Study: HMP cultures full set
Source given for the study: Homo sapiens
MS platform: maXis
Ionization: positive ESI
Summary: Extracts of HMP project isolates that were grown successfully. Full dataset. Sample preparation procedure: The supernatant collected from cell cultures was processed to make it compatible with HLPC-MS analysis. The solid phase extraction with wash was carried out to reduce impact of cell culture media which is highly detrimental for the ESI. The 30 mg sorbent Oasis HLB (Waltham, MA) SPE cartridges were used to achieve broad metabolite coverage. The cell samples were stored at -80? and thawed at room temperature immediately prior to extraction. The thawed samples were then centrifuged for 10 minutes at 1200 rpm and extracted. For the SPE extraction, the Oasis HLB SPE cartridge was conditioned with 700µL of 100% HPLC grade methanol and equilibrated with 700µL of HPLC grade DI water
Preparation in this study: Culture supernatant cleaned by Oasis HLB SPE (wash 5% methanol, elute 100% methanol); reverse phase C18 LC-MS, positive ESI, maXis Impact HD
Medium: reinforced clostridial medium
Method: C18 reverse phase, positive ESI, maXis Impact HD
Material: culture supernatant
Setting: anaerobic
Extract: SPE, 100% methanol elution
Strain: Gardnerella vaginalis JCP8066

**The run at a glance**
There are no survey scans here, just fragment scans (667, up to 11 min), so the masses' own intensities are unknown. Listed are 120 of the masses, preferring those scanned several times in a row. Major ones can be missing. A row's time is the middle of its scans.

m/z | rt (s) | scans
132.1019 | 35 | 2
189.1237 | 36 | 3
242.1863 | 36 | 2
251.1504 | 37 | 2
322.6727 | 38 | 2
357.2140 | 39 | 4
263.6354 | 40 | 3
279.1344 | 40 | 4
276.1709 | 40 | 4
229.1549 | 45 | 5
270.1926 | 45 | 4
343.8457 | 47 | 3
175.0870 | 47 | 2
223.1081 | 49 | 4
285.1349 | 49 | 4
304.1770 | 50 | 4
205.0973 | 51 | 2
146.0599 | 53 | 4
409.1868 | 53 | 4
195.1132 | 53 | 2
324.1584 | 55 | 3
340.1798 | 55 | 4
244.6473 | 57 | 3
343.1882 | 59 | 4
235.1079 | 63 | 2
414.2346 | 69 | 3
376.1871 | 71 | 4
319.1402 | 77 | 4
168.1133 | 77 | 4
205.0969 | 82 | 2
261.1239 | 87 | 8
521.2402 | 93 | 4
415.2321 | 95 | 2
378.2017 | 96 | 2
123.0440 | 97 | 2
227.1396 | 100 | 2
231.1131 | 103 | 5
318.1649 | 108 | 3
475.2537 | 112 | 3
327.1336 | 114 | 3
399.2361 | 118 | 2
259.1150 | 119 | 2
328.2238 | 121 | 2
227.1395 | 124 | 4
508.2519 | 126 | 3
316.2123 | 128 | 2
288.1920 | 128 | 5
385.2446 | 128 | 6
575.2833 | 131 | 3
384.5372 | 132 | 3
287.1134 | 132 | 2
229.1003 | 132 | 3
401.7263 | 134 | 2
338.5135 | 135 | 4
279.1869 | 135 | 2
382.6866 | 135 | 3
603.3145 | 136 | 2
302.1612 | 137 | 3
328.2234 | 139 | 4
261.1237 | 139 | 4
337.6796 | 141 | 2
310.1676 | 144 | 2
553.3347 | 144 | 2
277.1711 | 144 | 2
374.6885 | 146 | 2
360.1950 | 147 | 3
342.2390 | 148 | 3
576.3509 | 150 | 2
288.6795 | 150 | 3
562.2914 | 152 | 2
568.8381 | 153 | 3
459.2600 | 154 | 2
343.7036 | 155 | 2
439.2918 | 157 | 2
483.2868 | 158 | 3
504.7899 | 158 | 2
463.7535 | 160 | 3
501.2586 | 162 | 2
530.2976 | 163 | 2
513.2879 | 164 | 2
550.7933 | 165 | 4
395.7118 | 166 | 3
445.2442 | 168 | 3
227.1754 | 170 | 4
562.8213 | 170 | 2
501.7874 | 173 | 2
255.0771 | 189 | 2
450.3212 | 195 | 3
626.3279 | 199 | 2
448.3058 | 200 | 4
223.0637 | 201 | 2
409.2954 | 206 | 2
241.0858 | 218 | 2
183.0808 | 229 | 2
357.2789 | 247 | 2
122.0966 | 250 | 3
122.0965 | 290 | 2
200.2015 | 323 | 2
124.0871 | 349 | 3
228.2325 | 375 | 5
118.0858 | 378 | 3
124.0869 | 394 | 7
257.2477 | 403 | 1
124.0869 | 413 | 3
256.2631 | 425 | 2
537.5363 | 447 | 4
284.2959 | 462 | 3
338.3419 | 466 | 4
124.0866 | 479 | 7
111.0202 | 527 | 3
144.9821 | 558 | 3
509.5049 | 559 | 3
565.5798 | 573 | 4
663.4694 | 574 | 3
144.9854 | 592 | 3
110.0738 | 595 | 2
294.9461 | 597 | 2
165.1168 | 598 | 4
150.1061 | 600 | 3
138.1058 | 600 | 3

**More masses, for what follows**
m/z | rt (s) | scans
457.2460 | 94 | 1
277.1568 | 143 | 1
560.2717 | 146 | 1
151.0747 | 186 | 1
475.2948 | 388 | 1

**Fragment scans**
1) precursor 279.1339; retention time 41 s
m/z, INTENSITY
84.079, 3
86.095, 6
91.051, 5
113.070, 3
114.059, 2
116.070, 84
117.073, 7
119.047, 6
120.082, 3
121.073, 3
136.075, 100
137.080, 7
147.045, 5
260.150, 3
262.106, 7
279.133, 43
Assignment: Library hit: tyrosyl-proline; C14H18N2O4; [M+H]+; C1CCC(C(=O)O)N1C(=O)C(N)Cc1ccc(O)cc1. (Organic acids and derivatives / Carboxylic acids and derivatives).
Peak formulas, by exact mass: 86.095: C5H12N+ loss of C9H7NO4; 116.070: C5H10NO2+ loss of C9H9NO2; 136.075: C8H10NO+ tyrosine immonium; 147.045: C9H7O2+ loss of C5H12N2O2; 262.106: C14H16NO4+ loss of NH3; 279.133: precursor

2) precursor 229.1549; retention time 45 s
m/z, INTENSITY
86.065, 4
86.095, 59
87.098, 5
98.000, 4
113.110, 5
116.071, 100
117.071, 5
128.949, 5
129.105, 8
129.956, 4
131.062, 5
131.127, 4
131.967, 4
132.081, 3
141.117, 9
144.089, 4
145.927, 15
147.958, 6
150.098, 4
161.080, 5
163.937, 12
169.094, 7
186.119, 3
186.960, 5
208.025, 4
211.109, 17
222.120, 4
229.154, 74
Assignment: Ion C11H21N2O3+, likely [M+H]+ of C11H20N2O3; structure open. Confidence 0.93. Class: Carboxylic acids and derivatives.
Chance of each structure for C11H20N2O3 [M+H]+: H-Ile-Pro-OH, CCC(C)C(N)C(=O)N1CCCC1C(=O)O 0.14; Leucylproline, CC(C)CC(N)C(=O)N1CCCC1C(=O)O 0.08; none of these 0.78
Peak formulas, by exact mass: 86.095: C5H12N+ loss of C6H9NO3; 116.071: C5H10NO2+ loss of C6H11NO; 117.071: C9H9+; 229.154: precursor

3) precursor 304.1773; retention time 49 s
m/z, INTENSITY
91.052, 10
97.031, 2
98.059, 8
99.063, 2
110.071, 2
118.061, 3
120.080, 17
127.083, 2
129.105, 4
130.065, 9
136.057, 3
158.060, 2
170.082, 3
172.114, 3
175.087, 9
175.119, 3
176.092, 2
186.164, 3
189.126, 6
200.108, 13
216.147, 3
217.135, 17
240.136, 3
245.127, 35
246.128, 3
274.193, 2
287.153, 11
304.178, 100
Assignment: Likely N=C(N)NCCCC1NC(=O)C(Cc2ccccc2)NC1=O or a close isomer (C15H21N5O2, [M+H]+). Confidence 0.74. Class: Carboxylic acids and derivatives.
Peak formulas, by exact mass: 110.071: C5H8N3+ loss of C10H14N2O2; 118.061: C3H8N3O2+ loss of C12H14N2; 120.080: C8H10N+ loss of C7H12N4O2; 130.065: C9H8N+ loss of C6H14N4O2; 158.060: C10H8NO+ loss of C5H14N4O; 175.087: C10H11N2O+ loss of C5H11N3O; 175.119: C6H15N4O2+ loss of C9H7N; 200.108: C13H14NO+ loss of C2H8N4O; 216.147: C8H18N5O2+ loss of C7H4; 217.135: C13H17N2O+ loss of C2H5N3O; 304.178: precursor

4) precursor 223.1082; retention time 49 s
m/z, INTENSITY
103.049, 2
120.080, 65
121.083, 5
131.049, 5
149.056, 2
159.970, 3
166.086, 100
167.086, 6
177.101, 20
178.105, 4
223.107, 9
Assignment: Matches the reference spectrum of Glycyl-L-phenylalanine. Formula C11H14N2O3, ion [M+H]+, structure NCC(=O)NC(Cc1ccccc1)C(=O)O.
Peak formulas, by exact mass: 103.049: C3H7N2O2+ loss of C8H8O; 120.080: C8H10N+ phenylalanine immonium; 131.049: C9H7O+ loss of C2H8N2O2; 166.086: C9H12NO2+ loss of C2H3NO; 177.101: C10H13N2O+ loss of CH2O2; 223.107: precursor

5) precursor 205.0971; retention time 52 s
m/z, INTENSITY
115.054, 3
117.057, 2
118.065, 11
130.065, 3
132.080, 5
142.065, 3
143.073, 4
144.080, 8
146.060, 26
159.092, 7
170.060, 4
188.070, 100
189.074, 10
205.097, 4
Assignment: Putatively Tryptophan (C11H12N2O2, [M+H]+): NC(Cc1c[nH]c2ccccc12)C(=O)O The isomer O=C(O)CNCc1c[nH]c2ccccc12 fits about as well.
Peak formulas, by exact mass: 115.054: C9H7+ loss of C2H6N2O2; 118.065: C8H8N+ loss of C3H5NO2; 130.065: C9H8N+ loss of C2H5NO2; 132.080: C9H10N+ loss of C2H3NO2; 142.065: C10H8N+ loss of CH5NO2; 144.080: C10H10N+ loss of CH3NO2; 146.060: C9H8NO+ loss of C2H5NO; 159.092: C10H11N2+ loss of CH2O2; 170.060: C11H8NO+ loss of H2O + NH3; 188.070: C11H10NO2+ loss of NH3; 205.097: precursor

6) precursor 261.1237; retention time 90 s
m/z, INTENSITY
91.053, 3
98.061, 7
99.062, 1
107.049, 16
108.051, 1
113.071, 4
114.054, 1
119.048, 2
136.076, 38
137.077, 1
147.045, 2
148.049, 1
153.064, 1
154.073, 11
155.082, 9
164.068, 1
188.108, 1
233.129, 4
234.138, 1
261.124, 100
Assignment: Formula C14H16N2O3, ion [M+H]+. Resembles cyclo(tyrosyl-prolyl) (O=C1C(Cc2ccc(O)cc2)N=C(O)C2CCCN12) but not peak for peak; possibly an isomer. Belongs to Organic acids and derivatives > Carboxylic acids and derivatives.
Peak formulas, by exact mass: 98.061: C5H8NO+ loss of C9H9NO2; 107.049: C7H7O+ loss of C7H10N2O2; 113.071: C5H9N2O+ loss of C9H8O2; 114.054: C5H8NO2+ loss of C9H9NO; 136.076: C8H10NO+ loss of C6H7NO2; 154.073: C7H10N2O2+•; 155.082: C7H11N2O2+ loss of C7H6O; 188.108: C12H14NO+ loss of C2H3NO2; 233.129: C13H17N2O2+ loss of CO; 261.124: precursor

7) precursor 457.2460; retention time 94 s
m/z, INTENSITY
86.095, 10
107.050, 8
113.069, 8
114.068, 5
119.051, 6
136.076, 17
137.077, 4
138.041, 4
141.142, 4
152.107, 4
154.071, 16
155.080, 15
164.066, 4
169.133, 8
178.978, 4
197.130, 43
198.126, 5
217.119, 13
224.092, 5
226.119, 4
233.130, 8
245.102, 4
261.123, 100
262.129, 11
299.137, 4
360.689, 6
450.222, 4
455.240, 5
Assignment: [M+H]+ of C24H32N4O5; a weak lead is Mabetailiamide, CC(C)C1NC(=O)C2CCCN2C(=O)C(Cc2ccc(O)cc2)NC(=O)C2CCCN2C1=O or something close to it. Confidence 0.54. Class: Carboxylic acids and derivatives.
Peak formulas, by exact mass: 107.050: C7H7O+; 136.076: C8H10NO+; 154.071: C4H12NO5+; 155.080: C7H11N2O2+; 164.066: C4H10N3O4+; 169.133: C9H17N2O+; 217.119: C9H17N2O4+; 224.092: C11H14NO4+; 226.119: C10H16N3O3+; 233.130: C13H17N2O2+; 245.102: C12H13N4O2+; 261.123: C14H17N2O3+ loss of C10H16N2O2

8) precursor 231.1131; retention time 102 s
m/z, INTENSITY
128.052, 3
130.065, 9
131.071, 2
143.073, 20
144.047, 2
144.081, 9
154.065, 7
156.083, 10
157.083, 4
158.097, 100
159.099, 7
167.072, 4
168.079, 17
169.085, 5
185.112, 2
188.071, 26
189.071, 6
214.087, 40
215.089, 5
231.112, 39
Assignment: Tetrahydroharman-3-carboxylic acid, C13H14N2O2, [M+H]+, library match (level 2). SMILES CC1NC(C(=O)O)Cc2c1[nH]c1ccccc21.
Peak formulas, by exact mass: 130.065: C9H8N+ indolylmethyl (quinolinium); 143.073: C10H9N+•; 144.081: C10H10N+ loss of C3H5NO2; 154.065: C11H8N+ loss of C2H7NO2; 158.097: C11H12N+ loss of C2H3NO2; 188.071: C11H10NO2+ loss of C2H5N; 214.087: C13H12NO2+ loss of NH3; 231.112: precursor

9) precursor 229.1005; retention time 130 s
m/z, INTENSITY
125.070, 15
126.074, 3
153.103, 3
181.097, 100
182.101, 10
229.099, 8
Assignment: [M+H]+ of C10H16N2O2S; a weak lead is cyclo(methionylpropyl), CSCCC1NC(=O)C2CCCN2C1=O or something close to it. Confidence 0.60.
Peak formulas, by exact mass: 125.070: C6H9N2O+ loss of C4H8OS; 181.097: C9H13N2O2+ loss of CH4S; 229.099: precursor

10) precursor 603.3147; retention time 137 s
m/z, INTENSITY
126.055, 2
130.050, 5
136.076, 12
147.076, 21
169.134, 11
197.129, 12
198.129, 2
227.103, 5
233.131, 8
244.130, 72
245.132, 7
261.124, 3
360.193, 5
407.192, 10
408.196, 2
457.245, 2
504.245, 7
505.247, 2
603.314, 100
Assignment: Likely CC(C)C(N)C(=O)N1CCCC1C(=O)NC(Cc1ccc(O)cc1)C(=O)N1CCCC1C(=O)NC(CCC(N)=O)C(=O)O or a close isomer (C29H42N6O8, [M+H]+). Confidence 0.78. Class: Polypeptides.
Peak formulas, by exact mass: 130.050: C5H8NO3+; 136.076: C8H10NO+; 147.076: C5H11N2O3+; 169.134: C9H17N2O+; 197.129: C10H17N2O2+; 233.131: C18H17+; 244.130: C10H18N3O4+; 261.124: C14H17N2O3+; 360.193: C19H26N3O4+; 407.192: C19H27N4O6+ loss of C10H16N2O2; 504.245: C24H34N5O7+ loss of C5H9NO; 603.314: precursor

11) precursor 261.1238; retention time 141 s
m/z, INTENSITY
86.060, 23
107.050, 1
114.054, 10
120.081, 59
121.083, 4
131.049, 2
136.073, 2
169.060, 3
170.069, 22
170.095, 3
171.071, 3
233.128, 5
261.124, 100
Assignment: [M+H]+ of C14H16N2O3. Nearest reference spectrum cyclo(Phe-4-Hyp), C1(=O)C(Cc2ccccc2)NC(=O)C2CC(O)CN12; the fit is partial, so an isomer is as likely. (Carboxylic acids and derivatives).
Peak formulas, by exact mass: 120.081: C8H10N+ loss of C6H7NO3; 131.049: C9H7O+ loss of C5H10N2O2; 170.069: C7H10N2O3+•; 233.128: C13H17N2O2+ loss of CO; 261.124: precursor

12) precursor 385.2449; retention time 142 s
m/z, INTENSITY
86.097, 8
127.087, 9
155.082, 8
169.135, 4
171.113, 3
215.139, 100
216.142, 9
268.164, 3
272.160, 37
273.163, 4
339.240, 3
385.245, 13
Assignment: Ion C18H33N4O5+, likely [M+H]+ of C18H32N4O5; structure open. Confidence 0.99. Class: Polypeptides.
Chance of each structure for C18H32N4O5 [M+H]+: CCC(C)C(N)C(=O)NCC(=O)N1CCCC1C(=O)NC(C(=O)O)C(C)C (in silico) 0.11; CC(C)CC(N)C(=O)NCC(=O)N1CCCC1C(=O)NC(C(=O)O)C(C)C (in silico) 0.11; none of these 0.78
Peak formulas, by exact mass: 86.097: C5H12N+; 127.087: C6H11N2O+; 155.082: C7H11N2O2+; 215.139: C10H19N2O3+ loss of C8H14N2O2; 272.160: C12H22N3O4+ loss of C6H11NO; 385.245: precursor

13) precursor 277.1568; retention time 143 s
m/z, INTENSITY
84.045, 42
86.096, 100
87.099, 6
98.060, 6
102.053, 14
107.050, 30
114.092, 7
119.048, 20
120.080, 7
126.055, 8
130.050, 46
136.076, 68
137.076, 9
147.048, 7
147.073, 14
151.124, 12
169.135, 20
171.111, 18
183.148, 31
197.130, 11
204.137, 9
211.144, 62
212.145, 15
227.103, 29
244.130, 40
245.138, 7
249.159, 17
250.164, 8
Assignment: [M+H]+ of C15H20N2O3; a weak lead is Cyclo(Tyr-Leu), CC(C)CC1NC(=O)C(Cc2ccc(O)cc2)NC1=O or something close to it. Confidence 0.65.
Chance of each structure for C15H20N2O3 [M+H]+: Cyclo(Tyr-Leu), CC(C)CC1NC(=O)C(Cc2ccc(O)cc2)NC1=O 0.42; CCC(C)C1NC(=O)C(Cc2ccc(O)cc2)NC1=O 0.11; none of these 0.47
Peak formulas, by exact mass: 84.045: C4H6NO+ loss of C11H15NO2; 86.096: C5H12N+ loss of C10H9NO3; 98.060: C5H8NO+ loss of C10H13NO2; 107.050: C7H7O+ loss of C8H14N2O2; 114.092: C6H12NO+ loss of C9H9NO2; 119.048: C8H7O+ loss of C7H14N2O2; 120.080: C8H10N+ loss of C7H11NO3; 126.055: C6H8NO2+ loss of C9H13NO; 130.050: C5H8NO3+ loss of C10H13N; 136.076: C8H10NO+ loss of C7H11NO2; 151.124: C9H15N2+ loss of C6H6O3; 169.135: C9H17N2O+ loss of C6H4O2; 197.130: C10H17N2O2+ loss of C5H4O; 204.137: C13H18NO+ loss of C2H3NO2; 211.144: C11H19N2O2+ loss of C4H2O; 249.159: C14H21N2O2+ loss of CO

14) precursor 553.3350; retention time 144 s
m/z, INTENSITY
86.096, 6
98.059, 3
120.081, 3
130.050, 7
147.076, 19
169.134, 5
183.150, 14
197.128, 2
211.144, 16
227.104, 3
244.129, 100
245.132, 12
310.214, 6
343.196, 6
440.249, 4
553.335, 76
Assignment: [M+H]+ of C26H44N6O7; a weak lead is CC(C)CC(N)C(=O)N1CCCC1C(=O)NC(C(=O)N1CCCC1C(=O)NC(CCC(N)=O)C(=O)O)C(C)C or something close to it. Confidence 0.54.
Peak formulas, by exact mass: 86.096: C5H12N+; 130.050: C5H8NO3+; 147.076: C5H11N2O3+; 169.134: C9H17N2O+; 183.150: C10H19N2O+; 211.144: C11H19N2O2+; 244.129: C10H18N3O4+; 343.196: C15H27N4O5+; 553.335: precursor

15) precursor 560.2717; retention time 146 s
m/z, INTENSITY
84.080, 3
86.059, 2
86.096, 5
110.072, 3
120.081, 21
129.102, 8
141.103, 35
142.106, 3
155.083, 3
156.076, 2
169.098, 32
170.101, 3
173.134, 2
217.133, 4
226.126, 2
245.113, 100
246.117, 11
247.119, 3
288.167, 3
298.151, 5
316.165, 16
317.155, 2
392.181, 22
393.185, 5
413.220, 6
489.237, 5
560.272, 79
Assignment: Likely CC(N)C(=O)N1CCCC1C(=O)NC(Cc1ccccc1)C(=O)N1CCCC1C(=O)NC(CCC(=O)O)C(=O)O or a close isomer (C27H37N5O8, [M+H]+). Confidence 0.76.
Peak formulas, by exact mass: 86.096: C5H12N+; 120.081: C8H10N+; 129.102: C6H13N2O+; 141.103: C7H13N2O+; 169.098: C8H13N2O2+; 217.133: C13H17N2O+; 245.113: C10H17N2O5+; 316.165: C17H22N3O3+; 392.181: C19H26N3O6+ loss of C8H12N2O2; 560.272: precursor

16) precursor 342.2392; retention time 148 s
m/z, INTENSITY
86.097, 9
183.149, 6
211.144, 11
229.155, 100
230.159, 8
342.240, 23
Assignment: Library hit: diprotin A; C17H31N3O4; [M+H]+; CCC(C)C(N)C(=O)N1CCCC1C(=O)NC(C(=O)O)C(C)CC. Regioisomers cannot be ruled out by MS2.
Peak formulas, by exact mass: 86.097: C5H12N+; 183.149: C10H19N2O+ loss of C7H13NO3; 211.144: C11H19N2O2+ loss of C6H13NO2; 229.155: C11H21N2O3+ loss of C6H11NO; 342.240: precursor

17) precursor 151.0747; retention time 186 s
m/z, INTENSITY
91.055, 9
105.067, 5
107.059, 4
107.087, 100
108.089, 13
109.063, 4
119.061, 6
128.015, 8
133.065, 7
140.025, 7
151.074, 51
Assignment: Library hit: Hydrocinnamic acid; C9H10O2; [M+H]+; O=C(O)CCc1ccccc1. The isomer 3,4-Dimethylbenzoic acid (Cc1ccc(C(=O)O)cc1C) fits about as well. (Phenylpropanoids and polyketides / Phenylpropanoic acids).
Peak formulas, by exact mass: 91.055: C7H7+ loss of C2H4O2; 107.087: C8H11+ loss of CO2; 133.065: C9H9O+ loss of H2O; 151.074: precursor

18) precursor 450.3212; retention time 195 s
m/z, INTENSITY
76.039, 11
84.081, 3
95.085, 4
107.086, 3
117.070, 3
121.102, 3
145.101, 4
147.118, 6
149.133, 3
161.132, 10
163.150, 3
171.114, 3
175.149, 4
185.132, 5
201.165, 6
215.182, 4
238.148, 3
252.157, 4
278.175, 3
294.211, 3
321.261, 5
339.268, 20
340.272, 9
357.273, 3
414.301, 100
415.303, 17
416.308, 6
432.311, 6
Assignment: Level 3: C26H43NO5 | [M+H]+ | Glycoursodeoxycholic acid or isomer | CC(CCC(=O)NCC(=O)O)C1CCC2C3C(O)CC4CC(O)CCC4(C)C3CCC12C The isomer glycodeoxycholic acid (CC(CCC(=O)NCC(=O)O)C1CCC2C3CCC4CC(O)CCC4(C)C3CC(O)C12C) fits about as well. Compound class: Steroids and steroid derivatives.
Peak formulas, by exact mass: 76.039: C2H6NO2+; 149.133: C11H17+; 161.132: C12H17+; 175.149: C13H19+; 201.165: C15H21+; 321.261: C17H37O5+ loss of C9H7N; 339.268: C24H35O+; 414.301: C26H40NO3+ loss of 2 H2O; 432.311: C26H42NO4+ loss of H2O

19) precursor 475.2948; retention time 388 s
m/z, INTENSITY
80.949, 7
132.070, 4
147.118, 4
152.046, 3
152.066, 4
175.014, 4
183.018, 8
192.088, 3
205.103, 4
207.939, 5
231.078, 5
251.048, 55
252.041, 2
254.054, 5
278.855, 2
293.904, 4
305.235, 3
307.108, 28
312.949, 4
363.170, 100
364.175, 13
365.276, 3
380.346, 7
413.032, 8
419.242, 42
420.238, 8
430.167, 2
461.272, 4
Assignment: [M+H]+ of C28H43O4P; best candidate, uncertain: bis(2,4-ditert-butylphenyl) hydrogen phosphate, CC(C)(C)c1ccc(OP(=O)(O)Oc2ccc(C(C)(C)C)cc2C(C)(C)C)c(C(C)(C)C)c1. Confidence 0.55. Class: Organic phosphoric acids and derivatives.
Chance of each structure for C28H43O4P [M+H]+: bis(2,4-ditert-butylphenyl) hydrogen phosphate, CC(C)(C)c1ccc(OP(=O)(O)Oc2ccc(C(C)(C)C)cc2C(C)(C)C)c(C(C)(C)C)c1 0.55; none of these 0.45
Peak formulas, by exact mass: 175.014: C6H8O4P+; 231.078: C10H16O4P+; 307.108: C16H20O4P+ loss of C12H24; 363.170: C20H28O4P+ loss of C8H16

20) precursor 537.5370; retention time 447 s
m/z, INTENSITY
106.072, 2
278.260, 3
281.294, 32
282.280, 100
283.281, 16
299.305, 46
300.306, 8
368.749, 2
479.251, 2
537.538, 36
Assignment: [M+H]+ of C34H68N2O2; a weak lead is N-[2-(hexadecanoylamino)ethyl]hexadecanamide, CCCCCCCCCCCCCCCC(=O)NCCNC(=O)CCCCCCCCCCCCCCC or something close to it. Confidence 0.67. Class: Fatty Acyls.
Peak formulas, by exact mass: 281.294: C18H37N2+; 282.280: C18H36NO+; 299.305: C18H39N2O+; 537.538: precursor

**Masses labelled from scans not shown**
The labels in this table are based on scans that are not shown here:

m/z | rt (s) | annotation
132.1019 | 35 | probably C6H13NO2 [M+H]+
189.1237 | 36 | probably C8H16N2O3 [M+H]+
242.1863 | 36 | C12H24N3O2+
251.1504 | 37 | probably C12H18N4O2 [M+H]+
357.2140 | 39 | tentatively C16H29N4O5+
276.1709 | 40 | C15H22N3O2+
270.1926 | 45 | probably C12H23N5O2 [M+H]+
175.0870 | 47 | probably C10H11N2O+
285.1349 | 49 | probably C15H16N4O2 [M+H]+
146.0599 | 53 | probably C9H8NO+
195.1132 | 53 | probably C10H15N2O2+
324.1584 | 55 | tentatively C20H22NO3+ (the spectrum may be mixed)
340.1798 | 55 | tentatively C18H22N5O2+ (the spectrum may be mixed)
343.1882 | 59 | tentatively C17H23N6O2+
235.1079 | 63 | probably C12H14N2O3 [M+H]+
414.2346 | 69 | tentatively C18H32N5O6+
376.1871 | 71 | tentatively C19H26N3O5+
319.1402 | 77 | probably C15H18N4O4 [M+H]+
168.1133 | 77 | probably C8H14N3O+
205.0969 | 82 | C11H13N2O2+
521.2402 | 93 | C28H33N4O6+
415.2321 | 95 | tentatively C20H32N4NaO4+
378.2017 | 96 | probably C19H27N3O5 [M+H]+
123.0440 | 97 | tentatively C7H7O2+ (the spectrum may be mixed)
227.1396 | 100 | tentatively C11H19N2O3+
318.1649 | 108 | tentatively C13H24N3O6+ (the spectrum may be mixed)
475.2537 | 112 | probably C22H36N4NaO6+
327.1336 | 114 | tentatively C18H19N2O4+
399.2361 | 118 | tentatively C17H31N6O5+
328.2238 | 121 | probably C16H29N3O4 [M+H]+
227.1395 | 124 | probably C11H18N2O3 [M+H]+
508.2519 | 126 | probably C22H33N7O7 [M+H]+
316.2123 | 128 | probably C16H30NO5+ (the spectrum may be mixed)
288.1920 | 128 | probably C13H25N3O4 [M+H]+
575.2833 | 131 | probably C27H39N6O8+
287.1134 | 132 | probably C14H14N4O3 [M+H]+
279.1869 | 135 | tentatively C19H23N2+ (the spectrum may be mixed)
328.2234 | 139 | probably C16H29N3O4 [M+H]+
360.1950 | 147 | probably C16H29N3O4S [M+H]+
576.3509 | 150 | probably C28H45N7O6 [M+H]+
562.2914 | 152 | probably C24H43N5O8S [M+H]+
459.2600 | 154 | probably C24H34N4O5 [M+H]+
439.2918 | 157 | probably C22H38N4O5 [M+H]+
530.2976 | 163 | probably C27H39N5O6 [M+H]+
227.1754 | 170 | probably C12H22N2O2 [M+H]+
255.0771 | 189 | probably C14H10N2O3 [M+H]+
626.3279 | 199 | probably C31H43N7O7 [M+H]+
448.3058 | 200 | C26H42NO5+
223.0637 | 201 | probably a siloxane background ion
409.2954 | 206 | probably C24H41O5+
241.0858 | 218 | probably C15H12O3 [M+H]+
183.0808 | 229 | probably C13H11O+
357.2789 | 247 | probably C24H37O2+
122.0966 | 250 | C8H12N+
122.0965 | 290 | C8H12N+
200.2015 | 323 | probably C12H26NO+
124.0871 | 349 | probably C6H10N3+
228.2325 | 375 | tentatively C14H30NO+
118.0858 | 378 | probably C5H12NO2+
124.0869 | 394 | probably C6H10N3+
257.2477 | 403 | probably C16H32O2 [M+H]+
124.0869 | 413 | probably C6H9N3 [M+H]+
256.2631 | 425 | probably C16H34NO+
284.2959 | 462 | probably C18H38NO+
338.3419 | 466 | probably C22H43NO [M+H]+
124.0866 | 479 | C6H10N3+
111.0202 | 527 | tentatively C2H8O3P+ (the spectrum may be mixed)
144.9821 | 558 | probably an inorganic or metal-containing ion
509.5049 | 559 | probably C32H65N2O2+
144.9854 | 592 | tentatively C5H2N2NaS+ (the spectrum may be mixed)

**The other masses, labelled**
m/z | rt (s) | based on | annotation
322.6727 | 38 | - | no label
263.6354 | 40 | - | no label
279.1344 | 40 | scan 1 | putatively tyrosyl-proline, C14H18N2O4 [M+H]+
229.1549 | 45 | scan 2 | probably C11H20N2O3 [M+H]+
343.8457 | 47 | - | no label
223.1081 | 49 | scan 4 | putatively Glycyl-L-phenylalanine, C11H14N2O3 [M+H]+
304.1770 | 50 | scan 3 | likely N=C(N)NCCCC1NC(=O)C(Cc2ccccc2)NC1=O or an isomer, C15H21N5O2 [M+H]+
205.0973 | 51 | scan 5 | putatively Tryptophan or an isomer, C11H12N2O2 [M+H]+
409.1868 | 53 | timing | probably [2M+H]+ of the molecule that gives 205.0973 (putatively Tryptophan or an isomer)
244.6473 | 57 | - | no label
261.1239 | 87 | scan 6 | tentatively cyclo(tyrosyl-prolyl) or an isomer, C14H16N2O3 [M+H]+
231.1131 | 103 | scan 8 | putatively Tetrahydroharman-3-carboxylic acid, C13H14N2O2 [M+H]+
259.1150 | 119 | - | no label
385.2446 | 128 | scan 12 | probably C18H32N4O5 [M+H]+
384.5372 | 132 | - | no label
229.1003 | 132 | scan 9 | tentatively cyclo(methionylpropyl) or an isomer, C10H16N2O2S [M+H]+
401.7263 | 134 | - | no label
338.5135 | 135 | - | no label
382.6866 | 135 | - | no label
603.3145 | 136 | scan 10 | likely CC(C)C(N)C(=O)N1CCCC1C(=O)NC(Cc1ccc(O)cc1)C(=O)N1CCCC1C(=O)NC(CCC(N)=O)C(=O)O or an isomer, C29H42N6O8 [M+H]+
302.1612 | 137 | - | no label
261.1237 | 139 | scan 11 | tentatively cyclo(Phe-4-Hyp) or an isomer, C14H16N2O3 [M+H]+
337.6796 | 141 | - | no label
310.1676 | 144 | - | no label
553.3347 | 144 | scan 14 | tentatively CC(C)CC(N)C(=O)N1CCCC1C(=O)NC(C(=O)N1CCCC1C(=O)NC(CCC(N)=O)C(=O)O)C(C)C or an isomer, C26H44N6O7 [M+H]+
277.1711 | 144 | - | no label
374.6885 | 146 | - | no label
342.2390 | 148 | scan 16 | putatively diprotin A or an isomer, C17H31N3O4 [M+H]+
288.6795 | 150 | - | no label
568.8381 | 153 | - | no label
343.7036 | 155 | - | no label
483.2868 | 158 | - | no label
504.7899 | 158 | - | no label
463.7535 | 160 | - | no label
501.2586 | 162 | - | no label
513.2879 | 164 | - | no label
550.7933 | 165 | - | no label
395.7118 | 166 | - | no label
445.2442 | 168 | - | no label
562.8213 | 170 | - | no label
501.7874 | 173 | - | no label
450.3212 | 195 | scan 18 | tentatively Glycoursodeoxycholic acid or an isomer, C26H43NO5 [M+H]+
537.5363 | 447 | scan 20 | tentatively N-[2-(hexadecanoylamino)ethyl]hexadecanamide or an isomer, C34H68N2O2 [M+H]+, usually a lab contaminant
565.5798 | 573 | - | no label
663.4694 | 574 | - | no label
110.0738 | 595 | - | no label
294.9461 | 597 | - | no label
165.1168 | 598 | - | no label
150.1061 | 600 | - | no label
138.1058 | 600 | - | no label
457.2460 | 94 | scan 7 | tentatively Mabetailiamide or an isomer, C24H32N4O5 [M+H]+
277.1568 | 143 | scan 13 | tentatively Cyclo(Tyr-Leu) or an isomer, C15H20N2O3 [M+H]+
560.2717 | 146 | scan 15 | likely CC(N)C(=O)N1CCCC1C(=O)NC(Cc1ccccc1)C(=O)N1CCCC1C(=O)NC(CCC(=O)O)C(=O)O or an isomer, C27H37N5O8 [M+H]+
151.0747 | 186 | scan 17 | putatively Hydrocinnamic acid or an isomer, C9H10O2 [M+H]+
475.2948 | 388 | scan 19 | tentatively bis(2,4-ditert-butylphenyl) hydrogen phosphate, C28H43O4P [M+H]+, usually a lab contaminant

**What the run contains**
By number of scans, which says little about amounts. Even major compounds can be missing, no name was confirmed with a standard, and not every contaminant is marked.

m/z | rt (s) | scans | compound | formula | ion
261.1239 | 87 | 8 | tentatively cyclo(tyrosyl-prolyl) or an isomer | C14H16N2O3 | [M+H]+
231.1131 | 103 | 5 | putatively Tetrahydroharman-3-carboxylic acid | C13H14N2O2 | [M+H]+
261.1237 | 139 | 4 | tentatively cyclo(Phe-4-Hyp) or an isomer | C14H16N2O3 | [M+H]+
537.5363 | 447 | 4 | tentatively N-[2-(hexadecanoylamino)ethyl]hexadecanamide or an isomer, usually a lab contaminant | C34H68N2O2 | [M+H]+
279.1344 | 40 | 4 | putatively tyrosyl-proline | C14H18N2O4 | [M+H]+
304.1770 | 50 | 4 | likely N=C(N)NCCCC1NC(=O)C(Cc2ccccc2)NC1=O or an isomer | C15H21N5O2 | [M+H]+
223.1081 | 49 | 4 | putatively Glycyl-L-phenylalanine | C11H14N2O3 | [M+H]+
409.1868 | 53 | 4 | putatively Tryptophan or an isomer | C11H12N2O2 | probably [2M+H]+
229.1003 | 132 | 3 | tentatively cyclo(methionylpropyl) or an isomer | C10H16N2O2S | [M+H]+
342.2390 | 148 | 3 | putatively diprotin A or an isomer | C17H31N3O4 | [M+H]+
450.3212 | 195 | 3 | tentatively Glycoursodeoxycholic acid or an isomer | C26H43NO5 | [M+H]+
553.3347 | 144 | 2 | tentatively CC(C)CC(N)C(=O)N1CCCC1C(=O)NC(C(=O)N1CCCC1C(=O)NC(CCC(N)=O)C(=O)O)C(C)C or an isomer | C26H44N6O7 | [M+H]+
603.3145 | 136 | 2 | likely CC(C)C(N)C(=O)N1CCCC1C(=O)NC(Cc1ccc(O)cc1)C(=O)N1CCCC1C(=O)NC(CCC(N)=O)C(=O)O or an isomer | C29H42N6O8 | [M+H]+
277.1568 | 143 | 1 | tentatively Cyclo(Tyr-Leu) or an isomer | C15H20N2O3 | [M+H]+
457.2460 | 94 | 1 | tentatively Mabetailiamide or an isomer | C24H32N4O5 | [M+H]+
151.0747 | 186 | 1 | putatively Hydrocinnamic acid or an isomer | C9H10O2 | [M+H]+
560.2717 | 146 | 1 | likely CC(N)C(=O)N1CCCC1C(=O)NC(Cc1ccccc1)C(=O)N1CCCC1C(=O)NC(CCC(=O)O)C(=O)O or an isomer | C27H37N5O8 | [M+H]+
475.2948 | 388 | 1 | tentatively bis(2,4-ditert-butylphenyl) hydrogen phosphate, usually a lab contaminant | C28H43O4P | [M+H]+